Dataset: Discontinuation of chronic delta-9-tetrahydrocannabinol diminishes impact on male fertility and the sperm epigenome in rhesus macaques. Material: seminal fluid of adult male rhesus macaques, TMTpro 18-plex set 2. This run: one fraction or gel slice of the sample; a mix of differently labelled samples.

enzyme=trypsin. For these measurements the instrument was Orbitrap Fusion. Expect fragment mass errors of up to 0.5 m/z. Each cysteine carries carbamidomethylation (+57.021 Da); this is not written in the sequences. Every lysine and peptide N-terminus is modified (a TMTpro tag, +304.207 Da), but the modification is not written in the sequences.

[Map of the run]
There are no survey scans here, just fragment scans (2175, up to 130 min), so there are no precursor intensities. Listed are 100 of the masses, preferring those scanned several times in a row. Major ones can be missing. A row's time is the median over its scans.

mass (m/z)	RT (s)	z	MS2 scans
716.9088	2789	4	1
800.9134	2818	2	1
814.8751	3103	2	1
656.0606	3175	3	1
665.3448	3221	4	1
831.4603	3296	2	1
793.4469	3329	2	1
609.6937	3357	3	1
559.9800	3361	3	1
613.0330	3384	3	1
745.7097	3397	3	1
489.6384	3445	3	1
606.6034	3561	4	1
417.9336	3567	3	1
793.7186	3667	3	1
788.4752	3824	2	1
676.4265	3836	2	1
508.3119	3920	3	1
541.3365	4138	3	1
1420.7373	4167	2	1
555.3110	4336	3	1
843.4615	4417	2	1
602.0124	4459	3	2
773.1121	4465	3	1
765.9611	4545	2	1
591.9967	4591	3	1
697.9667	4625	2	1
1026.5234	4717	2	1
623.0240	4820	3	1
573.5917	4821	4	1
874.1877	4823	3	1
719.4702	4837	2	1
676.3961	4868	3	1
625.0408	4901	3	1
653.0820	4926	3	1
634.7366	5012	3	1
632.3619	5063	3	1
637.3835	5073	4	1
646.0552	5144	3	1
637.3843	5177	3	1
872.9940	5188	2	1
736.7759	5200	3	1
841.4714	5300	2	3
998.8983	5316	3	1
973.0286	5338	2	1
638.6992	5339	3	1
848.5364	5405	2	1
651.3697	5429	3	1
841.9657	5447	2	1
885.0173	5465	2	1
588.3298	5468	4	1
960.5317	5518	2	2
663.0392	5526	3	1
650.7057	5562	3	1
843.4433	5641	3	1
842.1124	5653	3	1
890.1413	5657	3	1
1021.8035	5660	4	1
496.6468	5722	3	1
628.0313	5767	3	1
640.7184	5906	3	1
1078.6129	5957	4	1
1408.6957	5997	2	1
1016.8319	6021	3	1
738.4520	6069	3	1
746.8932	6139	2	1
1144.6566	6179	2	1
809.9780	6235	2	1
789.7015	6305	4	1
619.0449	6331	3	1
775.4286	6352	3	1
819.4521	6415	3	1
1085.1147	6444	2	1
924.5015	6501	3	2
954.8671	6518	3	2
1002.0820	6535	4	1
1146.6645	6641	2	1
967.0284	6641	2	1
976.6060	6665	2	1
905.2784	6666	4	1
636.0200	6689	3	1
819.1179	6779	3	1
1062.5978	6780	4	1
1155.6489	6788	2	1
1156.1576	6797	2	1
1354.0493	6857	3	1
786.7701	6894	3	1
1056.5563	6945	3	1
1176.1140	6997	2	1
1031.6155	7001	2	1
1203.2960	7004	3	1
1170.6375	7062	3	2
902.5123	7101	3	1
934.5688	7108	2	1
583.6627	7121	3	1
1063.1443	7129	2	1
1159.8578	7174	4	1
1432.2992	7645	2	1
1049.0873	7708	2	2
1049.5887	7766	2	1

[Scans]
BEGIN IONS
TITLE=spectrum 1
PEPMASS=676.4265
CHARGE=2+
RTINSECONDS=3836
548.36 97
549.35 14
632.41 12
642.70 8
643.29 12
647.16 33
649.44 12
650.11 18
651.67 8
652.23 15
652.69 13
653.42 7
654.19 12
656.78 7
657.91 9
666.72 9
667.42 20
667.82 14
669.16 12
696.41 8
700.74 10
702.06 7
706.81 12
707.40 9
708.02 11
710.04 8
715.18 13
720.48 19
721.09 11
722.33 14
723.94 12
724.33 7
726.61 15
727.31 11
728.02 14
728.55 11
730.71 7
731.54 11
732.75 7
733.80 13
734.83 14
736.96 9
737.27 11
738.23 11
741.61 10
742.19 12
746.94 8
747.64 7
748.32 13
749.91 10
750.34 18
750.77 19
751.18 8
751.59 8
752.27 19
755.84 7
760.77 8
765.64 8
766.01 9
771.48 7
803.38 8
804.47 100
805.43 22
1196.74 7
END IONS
Rank 1: TLLGDPK [65%]
Protein: Glutathione hydrolase (LOC700936, A0A5F7ZVA7), if the peptide is right
What each peak is: 548.36 is y2 | 720.48 is y4 | 632.41 is b3 | 804.47 is b5 | 667.42 is parent-H2O++ | 549.35 is y2 isotope | 805.43 is b5 isotope

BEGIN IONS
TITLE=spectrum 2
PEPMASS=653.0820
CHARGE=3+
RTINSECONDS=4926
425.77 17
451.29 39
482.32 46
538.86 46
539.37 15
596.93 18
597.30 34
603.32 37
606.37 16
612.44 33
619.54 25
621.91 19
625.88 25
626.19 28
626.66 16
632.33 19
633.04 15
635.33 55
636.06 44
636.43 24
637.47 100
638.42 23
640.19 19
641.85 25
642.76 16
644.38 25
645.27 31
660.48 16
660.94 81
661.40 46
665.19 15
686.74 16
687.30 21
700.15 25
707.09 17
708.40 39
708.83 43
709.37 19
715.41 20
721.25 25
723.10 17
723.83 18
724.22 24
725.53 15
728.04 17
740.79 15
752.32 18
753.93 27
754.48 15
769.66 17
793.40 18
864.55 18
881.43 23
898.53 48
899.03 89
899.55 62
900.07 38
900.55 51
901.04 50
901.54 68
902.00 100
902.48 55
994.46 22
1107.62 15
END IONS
Rank 1: KILIEDWK [99%]
Protein: Glucosidase 2 subunit beta (EGK_10129, G7NL79)
What each peak is: 451.29 is y1 | 637.47 is y2 | 752.32 is y3 | 881.43 is y4 | 994.46 is y5 | 1107.62 is y6 | 425.77 is b2++ | 482.32 is b3++ | 538.86 is b4++ | 603.32 is b5++ | 660.94 is b6++ | 753.93 is b7++ | 638.42 is y2 isotope

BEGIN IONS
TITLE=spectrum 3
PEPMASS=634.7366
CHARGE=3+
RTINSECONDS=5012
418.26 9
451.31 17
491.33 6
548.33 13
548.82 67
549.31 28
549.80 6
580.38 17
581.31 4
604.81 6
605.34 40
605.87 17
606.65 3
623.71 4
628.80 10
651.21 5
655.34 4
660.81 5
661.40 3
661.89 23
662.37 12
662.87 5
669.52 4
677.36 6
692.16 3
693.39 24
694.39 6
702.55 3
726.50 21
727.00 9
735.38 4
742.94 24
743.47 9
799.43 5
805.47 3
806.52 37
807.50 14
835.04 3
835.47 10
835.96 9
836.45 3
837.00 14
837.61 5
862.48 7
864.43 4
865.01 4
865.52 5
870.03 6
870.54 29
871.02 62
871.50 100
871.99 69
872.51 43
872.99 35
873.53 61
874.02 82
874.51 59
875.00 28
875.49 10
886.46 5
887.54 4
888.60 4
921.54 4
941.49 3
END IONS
Rank 1: IMKDILEK [99%]
Protein: Heat shock protein 90 alpha family class A member 1 (HSP90AA1, A0A5F8ARZ4)
What each peak is: 451.31 is y1 | 580.38 is y2 | 693.39 is y3 | 806.52 is y4 | 921.54 is y5 | 742.94 is y7++ | 418.26 is b1 | 549.31 is b2 | 548.82 is b4++ | 605.34 is b5++ | 661.89 is b6++ | 726.50 is b7++ | 628.80 is parent-H2O+++ | 581.31 is y2 isotope | 694.39 is y3 isotope | 807.50 is y4 isotope

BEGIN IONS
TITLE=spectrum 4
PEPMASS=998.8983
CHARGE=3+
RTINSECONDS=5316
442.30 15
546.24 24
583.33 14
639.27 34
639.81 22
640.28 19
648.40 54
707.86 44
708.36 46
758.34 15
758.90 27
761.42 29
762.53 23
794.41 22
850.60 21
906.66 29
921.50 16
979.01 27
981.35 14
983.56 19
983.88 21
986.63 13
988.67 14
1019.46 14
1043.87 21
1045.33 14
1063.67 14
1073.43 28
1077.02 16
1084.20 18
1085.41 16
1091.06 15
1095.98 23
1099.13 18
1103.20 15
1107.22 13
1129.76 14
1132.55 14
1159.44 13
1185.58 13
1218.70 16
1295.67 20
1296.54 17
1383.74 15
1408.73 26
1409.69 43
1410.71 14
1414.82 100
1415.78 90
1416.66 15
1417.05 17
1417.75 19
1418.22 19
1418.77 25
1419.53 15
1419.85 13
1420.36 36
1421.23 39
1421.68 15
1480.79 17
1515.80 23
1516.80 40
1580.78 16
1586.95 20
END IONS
Rank 1: TEIICCTLIATPVGYDKK [99%]
Protein: Beta-microseminoprotein (MSMB, P25142)
What each peak is: 442.30 is y2++ | 1218.70 is y5 | 1414.82 is y7 | 708.36 is y7++ | 1515.80 is y8 | 1586.95 is y9 | 794.41 is y9++ | 850.60 is y10++ | 648.40 is b3 | 761.42 is b4 | 921.50 is b5 | 1295.67 is b8 | 1408.73 is b9 | 1580.78 is b11 | 1296.54 is b8 isotope | 1415.78 is y7 isotope

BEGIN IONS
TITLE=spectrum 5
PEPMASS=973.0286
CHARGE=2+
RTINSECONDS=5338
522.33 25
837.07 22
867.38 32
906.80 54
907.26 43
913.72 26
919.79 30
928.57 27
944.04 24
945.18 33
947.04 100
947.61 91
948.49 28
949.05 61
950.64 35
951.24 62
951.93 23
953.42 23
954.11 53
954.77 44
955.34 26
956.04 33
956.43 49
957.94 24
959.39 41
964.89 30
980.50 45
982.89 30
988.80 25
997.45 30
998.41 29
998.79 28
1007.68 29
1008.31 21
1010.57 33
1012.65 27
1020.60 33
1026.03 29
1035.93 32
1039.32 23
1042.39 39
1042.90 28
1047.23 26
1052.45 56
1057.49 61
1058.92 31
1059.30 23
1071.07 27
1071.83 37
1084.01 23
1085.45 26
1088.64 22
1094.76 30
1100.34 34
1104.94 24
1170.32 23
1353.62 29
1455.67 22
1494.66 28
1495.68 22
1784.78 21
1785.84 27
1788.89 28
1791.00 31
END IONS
Rank 1: WTSTSMPWAAAK [90%]
Protein: Isoaspartyl peptidase/L-asparaginase (ASRGL1, F6SYY2)
What each peak is: 522.33 is y2 | 947.61 is y6 | 1353.62 is y10 | 867.38 is b5 | 1494.66 is b11 | 980.50 is b6-H2O | 948.49 is y6 isotope | 1495.68 is b11 isotope

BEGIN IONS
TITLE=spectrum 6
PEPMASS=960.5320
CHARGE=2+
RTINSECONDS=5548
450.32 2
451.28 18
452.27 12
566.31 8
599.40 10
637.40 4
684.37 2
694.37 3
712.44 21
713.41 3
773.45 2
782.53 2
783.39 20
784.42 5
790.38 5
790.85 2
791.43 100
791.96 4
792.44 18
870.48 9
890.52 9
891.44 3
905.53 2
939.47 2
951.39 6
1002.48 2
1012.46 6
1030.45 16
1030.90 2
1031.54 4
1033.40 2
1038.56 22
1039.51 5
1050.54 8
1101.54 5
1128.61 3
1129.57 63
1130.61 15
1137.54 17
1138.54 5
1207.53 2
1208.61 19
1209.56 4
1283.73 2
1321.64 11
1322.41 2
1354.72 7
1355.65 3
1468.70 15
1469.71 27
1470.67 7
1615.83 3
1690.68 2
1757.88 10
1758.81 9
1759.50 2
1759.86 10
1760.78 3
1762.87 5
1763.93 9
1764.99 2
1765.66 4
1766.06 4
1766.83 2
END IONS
Rank 1: FFLASCVPGADK [99%]
Protein: Lactotransferrin (LTF, F7BYZ5)
What each peak is: 451.28 is y1 | 566.31 is y2 | 637.40 is y3 | 791.43 is y5 | 890.52 is y6 | 1050.54 is y7 | 1137.54 is y8 | 1208.61 is y9 | 1321.64 is y10 | 1468.70 is y11 | 452.27 is b1 | 599.40 is b2 | 712.44 is b3 | 783.39 is b4 | 870.48 is b5 | 1030.45 is b6 | 1129.57 is b7 | 1283.73 is b9 | 1354.72 is b10 | 1469.71 is b11 | 773.45 is y5-H2O | 1012.46 is b6-H2O | 684.37 is a3 | 1002.48 is a6 | 1101.54 is a7 | 713.41 is b3 isotope | 784.42 is b4 isotope | 891.44 is y6 isotope | 1130.61 is b7 isotope | 1138.54 is y8 isotope | 1209.56 is y9 isotope | 1355.65 is b10 isotope | 1470.67 is b11 isotope

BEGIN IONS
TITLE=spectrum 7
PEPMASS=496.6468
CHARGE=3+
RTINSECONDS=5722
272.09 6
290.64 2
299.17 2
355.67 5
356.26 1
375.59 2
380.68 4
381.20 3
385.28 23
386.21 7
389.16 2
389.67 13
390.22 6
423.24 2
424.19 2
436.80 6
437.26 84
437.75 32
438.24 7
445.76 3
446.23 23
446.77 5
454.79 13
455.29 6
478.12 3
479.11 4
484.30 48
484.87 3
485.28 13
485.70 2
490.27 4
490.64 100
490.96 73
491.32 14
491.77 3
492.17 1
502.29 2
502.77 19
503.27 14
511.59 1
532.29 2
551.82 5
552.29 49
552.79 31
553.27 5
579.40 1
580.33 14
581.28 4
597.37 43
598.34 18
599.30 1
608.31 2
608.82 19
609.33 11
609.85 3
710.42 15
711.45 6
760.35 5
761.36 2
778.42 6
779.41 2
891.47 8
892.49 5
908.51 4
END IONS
Rank 1: FQPTLLVLPR [99%]
Protein: Plasma protease C1 inhibitor (SERPING1, F7F4G6)
What each peak is: 272.09 is y2 | 385.28 is y3 | 484.30 is y4 | 597.37 is y5 | 710.42 is y6 | 355.67 is y6++ | 908.51 is y8 | 454.79 is y8++ | 580.33 is b2 | 778.42 is b4 | 389.67 is b4++ | 891.47 is b5 | 502.77 is b6++ | 552.79 is b7++ | 608.82 is b8++ | 437.26 is b5-H2O++ | 490.64 is parent-H2O+++ | 386.21 is y3 isotope | 581.28 is b2 isotope | 598.34 is y5 isotope | 711.45 is y6 isotope | 779.41 is b4 isotope | 892.49 is b5 isotope

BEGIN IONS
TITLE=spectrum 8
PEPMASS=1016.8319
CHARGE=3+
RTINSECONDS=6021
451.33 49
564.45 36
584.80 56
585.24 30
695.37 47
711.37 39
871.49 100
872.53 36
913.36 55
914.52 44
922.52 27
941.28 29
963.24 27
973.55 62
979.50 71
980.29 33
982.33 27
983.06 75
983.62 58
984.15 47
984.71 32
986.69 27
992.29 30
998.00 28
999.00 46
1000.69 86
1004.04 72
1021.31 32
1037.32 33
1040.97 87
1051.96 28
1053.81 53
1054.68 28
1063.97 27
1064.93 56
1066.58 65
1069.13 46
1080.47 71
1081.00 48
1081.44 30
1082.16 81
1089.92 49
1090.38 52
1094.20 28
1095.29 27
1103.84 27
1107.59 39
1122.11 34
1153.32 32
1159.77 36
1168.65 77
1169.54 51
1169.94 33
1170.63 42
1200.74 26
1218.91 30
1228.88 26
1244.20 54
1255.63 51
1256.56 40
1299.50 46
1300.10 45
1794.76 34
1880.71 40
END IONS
Rank 1: NYLSMVGSCCTSESPTVCFLK [90%]
Protein: Vitamin D-binding protein (GC, F6WR51)
What each peak is: 451.33 is y1 | 564.45 is y2 | 711.37 is y3 | 871.49 is y4 | 1168.65 is y7 | 584.80 is y7++ | 1255.63 is y8 | 695.37 is b3 | 913.36 is b5 | 1880.71 is b14 | 941.28 is b14++ | 1089.92 is b17++ | 1169.94 is b18++ | 1299.50 is b20++ | 1080.47 is b17-H2O++ | 872.53 is y4 isotope | 1256.56 is y8 isotope

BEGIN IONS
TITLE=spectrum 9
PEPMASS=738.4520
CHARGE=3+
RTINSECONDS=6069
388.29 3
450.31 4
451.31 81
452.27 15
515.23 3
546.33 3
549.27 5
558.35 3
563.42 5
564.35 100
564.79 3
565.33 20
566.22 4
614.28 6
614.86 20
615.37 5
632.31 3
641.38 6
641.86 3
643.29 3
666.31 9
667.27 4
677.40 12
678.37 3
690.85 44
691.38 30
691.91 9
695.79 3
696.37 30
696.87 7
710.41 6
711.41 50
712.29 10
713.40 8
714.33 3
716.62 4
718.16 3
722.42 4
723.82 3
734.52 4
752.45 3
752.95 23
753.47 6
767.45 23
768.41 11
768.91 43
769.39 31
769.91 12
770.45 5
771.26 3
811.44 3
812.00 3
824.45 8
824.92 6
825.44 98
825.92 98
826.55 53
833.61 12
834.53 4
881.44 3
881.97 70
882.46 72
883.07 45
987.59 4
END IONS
Rank 1: FTITPSTTQVVGILK [99%]
Protein: F-actin-capping protein subunit alpha (CAPZA2, A0A5F8A4P7)
What each peak is: 451.31 is y1 | 564.35 is y2 | 677.40 is y3 | 734.52 is y4 | 833.61 is y5 | 666.31 is b3 | 767.45 is b4 | 641.38 is b9++ | 690.85 is b10++ | 768.91 is b12++ | 825.92 is b13++ | 882.46 is b14++ | 546.33 is y2-H2O | 667.27 is b3 isotope | 678.37 is y3 isotope | 768.41 is b4 isotope | 834.53 is y5 isotope

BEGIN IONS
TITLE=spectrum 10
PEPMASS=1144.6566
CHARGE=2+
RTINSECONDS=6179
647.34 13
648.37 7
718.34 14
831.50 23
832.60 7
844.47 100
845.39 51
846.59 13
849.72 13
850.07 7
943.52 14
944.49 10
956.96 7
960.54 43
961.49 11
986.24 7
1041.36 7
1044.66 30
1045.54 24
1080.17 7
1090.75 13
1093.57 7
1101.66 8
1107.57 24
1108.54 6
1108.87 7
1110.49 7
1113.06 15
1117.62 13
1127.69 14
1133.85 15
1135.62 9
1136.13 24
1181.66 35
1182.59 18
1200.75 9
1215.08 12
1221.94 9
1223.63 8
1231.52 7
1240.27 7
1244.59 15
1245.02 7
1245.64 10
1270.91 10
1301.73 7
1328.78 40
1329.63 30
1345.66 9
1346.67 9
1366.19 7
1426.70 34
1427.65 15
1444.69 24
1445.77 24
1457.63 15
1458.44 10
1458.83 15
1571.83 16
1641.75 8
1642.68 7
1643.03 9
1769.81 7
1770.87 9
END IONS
Rank 1: TLQALEFHTVPFQLLAR [99%]
Protein: Galectin-3-binding protein (LGALS3BP, A0A5F8ARF6)
What each peak is: 844.47 is y7 | 1044.66 is y9 | 1181.66 is y10 | 1328.78 is y11 | 1457.63 is y12 | 1641.75 is y14 | 1769.81 is y15 | 647.34 is b3 | 718.34 is b4 | 831.50 is b5 | 960.54 is b6 | 1107.57 is b7 | 1244.59 is b8 | 1345.66 is b9 | 1444.69 is b10 | 1426.70 is b10-H2O | 943.52 is y8 or b6-NH3 | 1135.62 is parent-H2O++ | 832.60 is b5 isotope | 845.39 is y7 isotope | 961.49 is b6 isotope | 1045.54 is y9 isotope | 1108.54 is b7 isotope | 1182.59 is y10 isotope | 1329.63 is y11 isotope | 1346.67 is b9 isotope | 1427.65 is b10-H2O isotope | 1445.77 is b10 isotope | 1458.44 is y12 isotope | 1642.68 is y14 isotope | 1770.87 is y15 isotope

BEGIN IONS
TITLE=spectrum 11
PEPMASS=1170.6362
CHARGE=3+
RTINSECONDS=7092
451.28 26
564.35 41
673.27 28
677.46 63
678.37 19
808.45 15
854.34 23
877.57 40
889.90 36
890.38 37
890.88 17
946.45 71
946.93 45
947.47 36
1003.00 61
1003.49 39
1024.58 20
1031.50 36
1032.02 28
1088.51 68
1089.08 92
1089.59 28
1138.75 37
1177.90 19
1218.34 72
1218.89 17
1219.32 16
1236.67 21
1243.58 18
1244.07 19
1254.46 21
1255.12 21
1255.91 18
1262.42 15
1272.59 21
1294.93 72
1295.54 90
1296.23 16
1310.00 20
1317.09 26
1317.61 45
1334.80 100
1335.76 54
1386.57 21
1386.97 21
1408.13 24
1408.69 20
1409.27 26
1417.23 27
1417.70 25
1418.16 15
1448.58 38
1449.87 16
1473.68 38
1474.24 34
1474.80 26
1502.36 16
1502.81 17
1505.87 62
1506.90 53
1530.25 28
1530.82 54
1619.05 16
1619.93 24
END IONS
Rank 1: ENFLHMSVQSDDALLGNPVNFTVILK [99%]
Protein: Protein-glutamine gamma-glutamyltransferase 4 (TGM4, A0A5F8AHV0)
What each peak is: 451.28 is y1 | 564.35 is y2 | 677.46 is y3 | 877.57 is y5 | 1024.58 is y6 | 1138.75 is y7 | 1334.80 is y9 | 1505.87 is y11 | 1619.05 is y12 | 808.45 is b4 | 854.34 is b12++ | 890.38 is b13++ | 946.45 is b14++ | 1003.00 is b15++ | 1031.50 is b16++ | 1088.51 is b17++ | 1244.07 is b20++ | 1317.61 is b21++ | 1417.23 is b23++ | 1473.68 is b24++ | 1408.13 is y23++ or b23-H2O++ | 678.37 is y3 isotope | 1335.76 is y9 isotope | 1506.90 is y11 isotope

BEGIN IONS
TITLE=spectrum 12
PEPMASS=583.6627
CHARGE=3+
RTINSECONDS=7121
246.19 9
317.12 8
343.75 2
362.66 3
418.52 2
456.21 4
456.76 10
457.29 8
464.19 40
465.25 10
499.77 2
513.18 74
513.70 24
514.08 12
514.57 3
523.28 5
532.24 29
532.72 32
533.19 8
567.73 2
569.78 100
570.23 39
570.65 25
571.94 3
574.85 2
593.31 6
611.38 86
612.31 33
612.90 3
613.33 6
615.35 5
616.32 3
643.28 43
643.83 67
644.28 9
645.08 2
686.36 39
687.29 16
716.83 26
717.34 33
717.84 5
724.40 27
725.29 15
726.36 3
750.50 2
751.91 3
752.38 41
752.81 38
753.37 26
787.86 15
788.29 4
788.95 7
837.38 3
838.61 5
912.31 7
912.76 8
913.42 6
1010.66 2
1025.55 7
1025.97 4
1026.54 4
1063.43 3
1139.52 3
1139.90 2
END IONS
Rank 1: FYAPELLFFAAR [99%]
Protein: Albumin (ALB, Q28522)
What each peak is: 246.19 is y2 | 317.12 is y3 | 464.19 is y4 | 611.38 is y5 | 724.40 is y6 | 362.66 is y6++ | 837.38 is y7 | 1063.43 is y9 | 532.72 is y9++ | 567.73 is y10++ | 615.35 is b2 | 686.36 is b3 | 912.31 is b5 | 456.76 is b5++ | 1025.55 is b6 | 513.18 is b6++ | 569.78 is b7++ | 643.83 is b8++ | 717.34 is b9++ | 752.38 is b10++ | 787.86 is b11++ | 593.31 is y5-H2O | 465.25 is y4 isotope | 612.31 is y5 isotope | 687.29 is b3 isotope | 725.29 is y6 isotope

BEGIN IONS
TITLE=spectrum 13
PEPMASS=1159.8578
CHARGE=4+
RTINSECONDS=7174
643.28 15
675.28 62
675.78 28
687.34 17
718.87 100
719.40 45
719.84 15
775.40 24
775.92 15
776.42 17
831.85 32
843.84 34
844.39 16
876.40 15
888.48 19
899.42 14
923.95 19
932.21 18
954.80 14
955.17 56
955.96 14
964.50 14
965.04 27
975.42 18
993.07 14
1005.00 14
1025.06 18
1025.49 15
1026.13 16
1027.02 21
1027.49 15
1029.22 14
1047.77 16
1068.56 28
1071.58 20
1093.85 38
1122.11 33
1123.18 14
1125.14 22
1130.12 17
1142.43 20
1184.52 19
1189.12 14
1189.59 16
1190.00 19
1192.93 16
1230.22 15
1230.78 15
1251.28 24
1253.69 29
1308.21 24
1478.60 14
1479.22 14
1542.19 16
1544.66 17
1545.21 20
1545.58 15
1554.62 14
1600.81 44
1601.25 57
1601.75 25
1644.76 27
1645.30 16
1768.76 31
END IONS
Rank 1: NIEFFGGDPSSVTIFGESAGAISVSSLILSPM[+15.9949]AEGLFHK [90%]
Protein: Carboxylic ester hydrolase (CES5A, F7AIM4)
What each peak is: 675.28 is y9++ | 718.87 is y10++ | 775.40 is y11++ | 831.85 is y12++ | 932.21 is y14++ | 1025.06 is y16++ | 1068.56 is y17++ | 1125.14 is y18++ | 1189.59 is y20++ | 1542.19 is y27++ | 1184.52 is b8 | 1554.62 is b12 | 1768.76 is b14 | 1251.28 is b22++ | 1544.66 is b28++ | 1601.25 is b29++ | 643.28 is b3-H2O | 1253.69 is a9 | 888.48 is y5-NH3 or y13++

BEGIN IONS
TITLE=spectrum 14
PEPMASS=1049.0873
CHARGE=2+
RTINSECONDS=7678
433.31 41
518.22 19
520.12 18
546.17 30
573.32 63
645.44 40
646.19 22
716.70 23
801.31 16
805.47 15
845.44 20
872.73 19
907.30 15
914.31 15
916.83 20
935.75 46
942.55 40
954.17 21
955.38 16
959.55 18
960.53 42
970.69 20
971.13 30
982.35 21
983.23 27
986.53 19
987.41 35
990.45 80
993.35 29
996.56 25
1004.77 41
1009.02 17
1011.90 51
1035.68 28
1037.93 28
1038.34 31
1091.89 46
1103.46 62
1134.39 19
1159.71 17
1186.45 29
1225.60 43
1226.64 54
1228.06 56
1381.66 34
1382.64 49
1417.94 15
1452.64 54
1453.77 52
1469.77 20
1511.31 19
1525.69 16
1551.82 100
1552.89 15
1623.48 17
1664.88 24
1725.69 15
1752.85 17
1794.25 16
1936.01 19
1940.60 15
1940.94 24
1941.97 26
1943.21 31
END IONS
Rank 1: QIVAGVNYFLDVELGR [99%]
Protein: Cystatin-C (CST3, O19092)
What each peak is: 573.32 is y5 | 801.31 is y7 | 1225.60 is y10 | 1381.66 is y12 | 1452.64 is y13 | 1551.82 is y14 | 1664.88 is y15 | 433.31 is b1 | 645.44 is b3 | 872.73 is b6 | 986.53 is b7 | 1752.85 is b13 | 518.22 is a2 | 1453.77 is y13 isotope | 1552.89 is y14 isotope

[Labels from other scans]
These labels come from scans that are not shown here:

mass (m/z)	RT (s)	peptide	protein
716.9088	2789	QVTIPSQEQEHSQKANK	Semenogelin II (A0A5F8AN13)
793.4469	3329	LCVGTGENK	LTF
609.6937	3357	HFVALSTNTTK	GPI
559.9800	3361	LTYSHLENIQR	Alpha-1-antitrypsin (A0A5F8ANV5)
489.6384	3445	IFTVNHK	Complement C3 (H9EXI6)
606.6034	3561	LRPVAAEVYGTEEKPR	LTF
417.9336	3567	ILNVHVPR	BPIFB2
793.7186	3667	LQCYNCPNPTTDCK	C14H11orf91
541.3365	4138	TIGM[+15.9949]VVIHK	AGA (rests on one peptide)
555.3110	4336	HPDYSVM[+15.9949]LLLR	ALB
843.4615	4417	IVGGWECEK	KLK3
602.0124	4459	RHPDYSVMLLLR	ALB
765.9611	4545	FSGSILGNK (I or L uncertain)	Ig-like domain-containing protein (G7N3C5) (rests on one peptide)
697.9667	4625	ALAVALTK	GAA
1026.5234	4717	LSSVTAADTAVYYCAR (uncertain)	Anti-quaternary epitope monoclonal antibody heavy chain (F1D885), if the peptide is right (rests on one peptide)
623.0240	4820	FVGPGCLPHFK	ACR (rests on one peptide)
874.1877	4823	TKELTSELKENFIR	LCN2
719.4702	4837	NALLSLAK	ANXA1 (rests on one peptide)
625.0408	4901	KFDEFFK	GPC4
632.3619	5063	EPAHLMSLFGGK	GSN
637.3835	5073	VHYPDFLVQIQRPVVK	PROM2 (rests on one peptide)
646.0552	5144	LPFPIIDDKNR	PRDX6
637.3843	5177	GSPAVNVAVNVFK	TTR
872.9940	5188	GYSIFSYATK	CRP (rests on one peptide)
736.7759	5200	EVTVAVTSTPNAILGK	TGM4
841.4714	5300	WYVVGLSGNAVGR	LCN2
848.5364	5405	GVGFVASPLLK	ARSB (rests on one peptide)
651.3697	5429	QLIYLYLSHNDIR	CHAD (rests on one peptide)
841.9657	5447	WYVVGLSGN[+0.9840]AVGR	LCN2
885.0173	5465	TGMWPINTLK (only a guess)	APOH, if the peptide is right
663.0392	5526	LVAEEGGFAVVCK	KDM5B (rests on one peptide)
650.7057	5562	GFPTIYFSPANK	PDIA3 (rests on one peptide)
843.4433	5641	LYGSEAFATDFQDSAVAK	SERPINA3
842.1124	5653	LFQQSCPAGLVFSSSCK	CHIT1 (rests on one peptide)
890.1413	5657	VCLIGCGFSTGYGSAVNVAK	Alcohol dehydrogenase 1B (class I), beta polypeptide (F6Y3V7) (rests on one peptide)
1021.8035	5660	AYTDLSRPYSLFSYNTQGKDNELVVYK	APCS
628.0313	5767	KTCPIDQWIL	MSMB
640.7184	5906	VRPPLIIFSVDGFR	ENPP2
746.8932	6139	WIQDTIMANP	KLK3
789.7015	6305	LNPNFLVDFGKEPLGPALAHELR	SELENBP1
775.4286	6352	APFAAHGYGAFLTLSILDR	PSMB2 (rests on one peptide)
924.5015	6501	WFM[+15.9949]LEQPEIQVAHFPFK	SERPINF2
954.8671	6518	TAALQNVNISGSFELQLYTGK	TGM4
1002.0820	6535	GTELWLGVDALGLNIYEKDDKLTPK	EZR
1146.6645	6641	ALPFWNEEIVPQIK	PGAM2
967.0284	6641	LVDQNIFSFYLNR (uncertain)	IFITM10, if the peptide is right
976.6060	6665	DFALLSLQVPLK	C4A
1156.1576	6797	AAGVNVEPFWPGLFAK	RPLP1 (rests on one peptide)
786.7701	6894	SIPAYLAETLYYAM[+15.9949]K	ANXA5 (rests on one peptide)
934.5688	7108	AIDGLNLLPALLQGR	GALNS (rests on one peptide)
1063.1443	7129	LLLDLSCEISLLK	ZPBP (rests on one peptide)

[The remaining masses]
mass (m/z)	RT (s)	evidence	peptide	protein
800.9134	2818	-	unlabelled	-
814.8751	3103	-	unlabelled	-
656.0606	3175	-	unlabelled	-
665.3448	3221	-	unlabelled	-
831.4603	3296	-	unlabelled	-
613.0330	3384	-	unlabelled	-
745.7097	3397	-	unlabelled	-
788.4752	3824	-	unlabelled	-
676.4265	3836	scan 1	TLLGDPK (uncertain)	Glutathione hydrolase (A0A5F7ZVA7), if the peptide is right
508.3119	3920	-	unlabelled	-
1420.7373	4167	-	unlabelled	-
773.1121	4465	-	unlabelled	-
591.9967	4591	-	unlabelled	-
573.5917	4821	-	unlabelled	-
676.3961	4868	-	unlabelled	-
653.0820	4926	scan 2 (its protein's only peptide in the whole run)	KILIEDWK	Glucosidase 2 subunit beta (G7NL79) (rests on one peptide)
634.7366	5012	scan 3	IMKDILEK	HSP90AA1
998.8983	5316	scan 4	TEIICCTLIATPVGYDKK	MSMB
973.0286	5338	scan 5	WTSTSMPWAAAK	ASRGL1
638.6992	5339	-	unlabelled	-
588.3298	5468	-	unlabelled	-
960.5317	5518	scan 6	FFLASCVPGADK	LTF
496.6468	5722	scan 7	FQPTLLVLPR	SERPING1
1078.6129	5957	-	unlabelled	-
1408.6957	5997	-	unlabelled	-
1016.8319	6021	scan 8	NYLSMVGSCCTSESPTVCFLK	Vitamin D-binding protein (F6WR51)
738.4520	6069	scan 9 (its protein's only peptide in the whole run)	FTITPSTTQVVGILK	CAPZA2 (rests on one peptide)
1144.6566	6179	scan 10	TLQALEFHTVPFQLLAR	LGALS3BP
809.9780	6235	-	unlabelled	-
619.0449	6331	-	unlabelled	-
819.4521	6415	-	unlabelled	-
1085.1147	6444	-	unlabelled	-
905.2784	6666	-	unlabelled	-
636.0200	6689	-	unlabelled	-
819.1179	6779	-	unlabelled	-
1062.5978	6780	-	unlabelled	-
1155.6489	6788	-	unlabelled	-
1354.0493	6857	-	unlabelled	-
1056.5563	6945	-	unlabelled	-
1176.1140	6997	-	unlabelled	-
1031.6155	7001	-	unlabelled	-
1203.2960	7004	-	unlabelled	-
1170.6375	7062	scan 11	ENFLHMSVQSDDALLGNPVNFTVILK	TGM4
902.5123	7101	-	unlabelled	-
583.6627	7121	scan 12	FYAPELLFFAAR	ALB
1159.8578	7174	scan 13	NIEFFGGDPSSVTIFGESAGAISVSSLILSPM[+15.9949]AEGLFHK	CES5A
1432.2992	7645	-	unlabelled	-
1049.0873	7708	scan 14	QIVAGVNYFLDVELGR	CST3
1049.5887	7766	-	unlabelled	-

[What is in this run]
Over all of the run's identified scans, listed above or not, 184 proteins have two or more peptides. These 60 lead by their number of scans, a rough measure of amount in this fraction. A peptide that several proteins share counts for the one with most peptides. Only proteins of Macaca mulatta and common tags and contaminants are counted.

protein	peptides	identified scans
Protein-glutamine gamma-glutamyltransferase 4 (TGM4, A0A5F8AHV0)	48	132
Albumin (ALB, Q28522)	48	108
acid phosphatase (ACP3, F7FVP6)	13	44
Serpin family A member 5 (SERPINA5, A0A5F8AF89)	20	39
Semenogelin II (A0A5F8AN13)	24	30
Cystatin-C (CST3, O19092)	9	29
Lactotransferrin (LTF, F7BYZ5)	23	26
Lipocalin 2 (LCN2, H9H4D4)	13	21
Ig-like domain-containing protein (F7HL06)	15	20
Serpin family A member 3 (SERPINA3, F6SL92)	10	20
Carboxylic ester hydrolase (CES5A, F7AIM4)	13	19
Complement C3 (C3, H9EXI6)	15	16
Plasma protease C1 inhibitor (SERPING1, F7F4G6)	15	16
Phosphoglycerate kinase (PGK2, F7H0D2)	7	15
Semenogelin-2 (SEMG2, Q95196)	13	13
Alpha-1-antitrypsin (SERPINA1, F6U0C8)	11	13
Extracellular matrix protein 1 (ECM1, A0A5K1UPK1)	11	12
Glutathione hydrolase (LOC700936, A0A5F7ZVA7)	9	11
Beta-hexosaminidase (HEXB, A0A5F7ZGX4)	9	11
Serpin family F member 1 (SERPINF1, F6ZGR2)	5	11
Sulfhydryl oxidase (QSOX1, H9YYW9)	10	10
Clusterin (CLU, A0A5F7ZJ02)	10	10
Pentraxin family member (APCS, F7H1V9)	9	10
Prostaglandin-H2 D-isomerase (PTGDS, F7EEW0)	9	10
Prostate-specific antigen (KLK3, P33619)	8	10
NPC intracellular cholesterol transporter 2 (NPC2, I0FNJ1)	8	10
Polymeric immunoglobulin receptor (PIGR, F6WY82)	7	10
Keratin, type II cytoskeletal 1 (KRT1, P04264, Homo sapiens), a common contaminant	9	9
Sorbitol dehydrogenase (SORD, F6XVN0)	6	9
Lysosomal alpha-glucosidase (GAA, F7AD90)	6	8
Ig-like domain-containing protein (F7GMK4)	6	8
Epididymal sperm-binding protein 1 (ELSPBP1, D1YSI4)	6	8
Beta-microseminoprotein (MSMB, P25142)	7	7
Serotransferrin (TF, F7DHR8)	7	7
Vitamin D-binding protein (GC, F6WR51)	7	7
Hemopexin (EGK_06541, G7NE15)	7	7
BPI fold containing family B member 2 (BPIFB2, A0A5F7Z812)	7	7
Ig-like domain-containing protein (H9H2V9)	7	7
WAP four-disulfide core domain protein 5 (SLPI, A0A5F7ZQ54)	7	7
Serpin family F member 2 (SERPINF2, F7BTD3)	6	7
Glutathione peroxidase (GPX5, F6Q074)	6	7
Complement component C7 (C7, A0A1D5Q0A8)	6	6
FAM3 metabolism regulating signaling molecule D (FAM3D, A0A5F7ZB60)	6	6
Cystatin E/M (CST6, A0A5F8AIP9)	6	6
Glucose-6-phosphate isomerase (GPI, A0A1D5Q5F5)	5	6
BPI fold-containing family B member 1 (BPIFB1, A0A5F8A3R2)	5	6
Exostosin-like 2 (EXTL2, A0A5F8AMM9)	5	6
Tissue alpha-L-fucosidase (FUCA1, F6Z3H3)	4	6
Inactive ribonuclease-like protein 9 (RNASE9, Q7YRH3)	5	5
Autotaxin (ENPP2, F6YGP1)	5	5
Ectonucleotide pyrophosphatase/phosphodiesterase family member 3 (ENPP3, F6TH66)	5	5
Methanethiol oxidase (SELENBP1, I2CVY8)	5	5
Carbonic anhydrase (CA4, F6PNY6)	5	5
Ribonuclease T2 (RNASET2, F7ASF6)	5	5
Keratin, type II cytoskeletal 2 epidermal (KRT2, P35908, Homo sapiens), a common contaminant	4	5
Antithrombin-III (SERPINC1, A0N066)	4	5
CD177 molecule (CD177, F7H098)	4	5
Lysozyme C (LYZ, P30201)	4	4
Cation-independent mannose-6-phosphate receptor (IGF2R, F6RDI1)	4	4
Alpha-mannosidase 2C1 (MAN2C1, I0FGW0)	4	4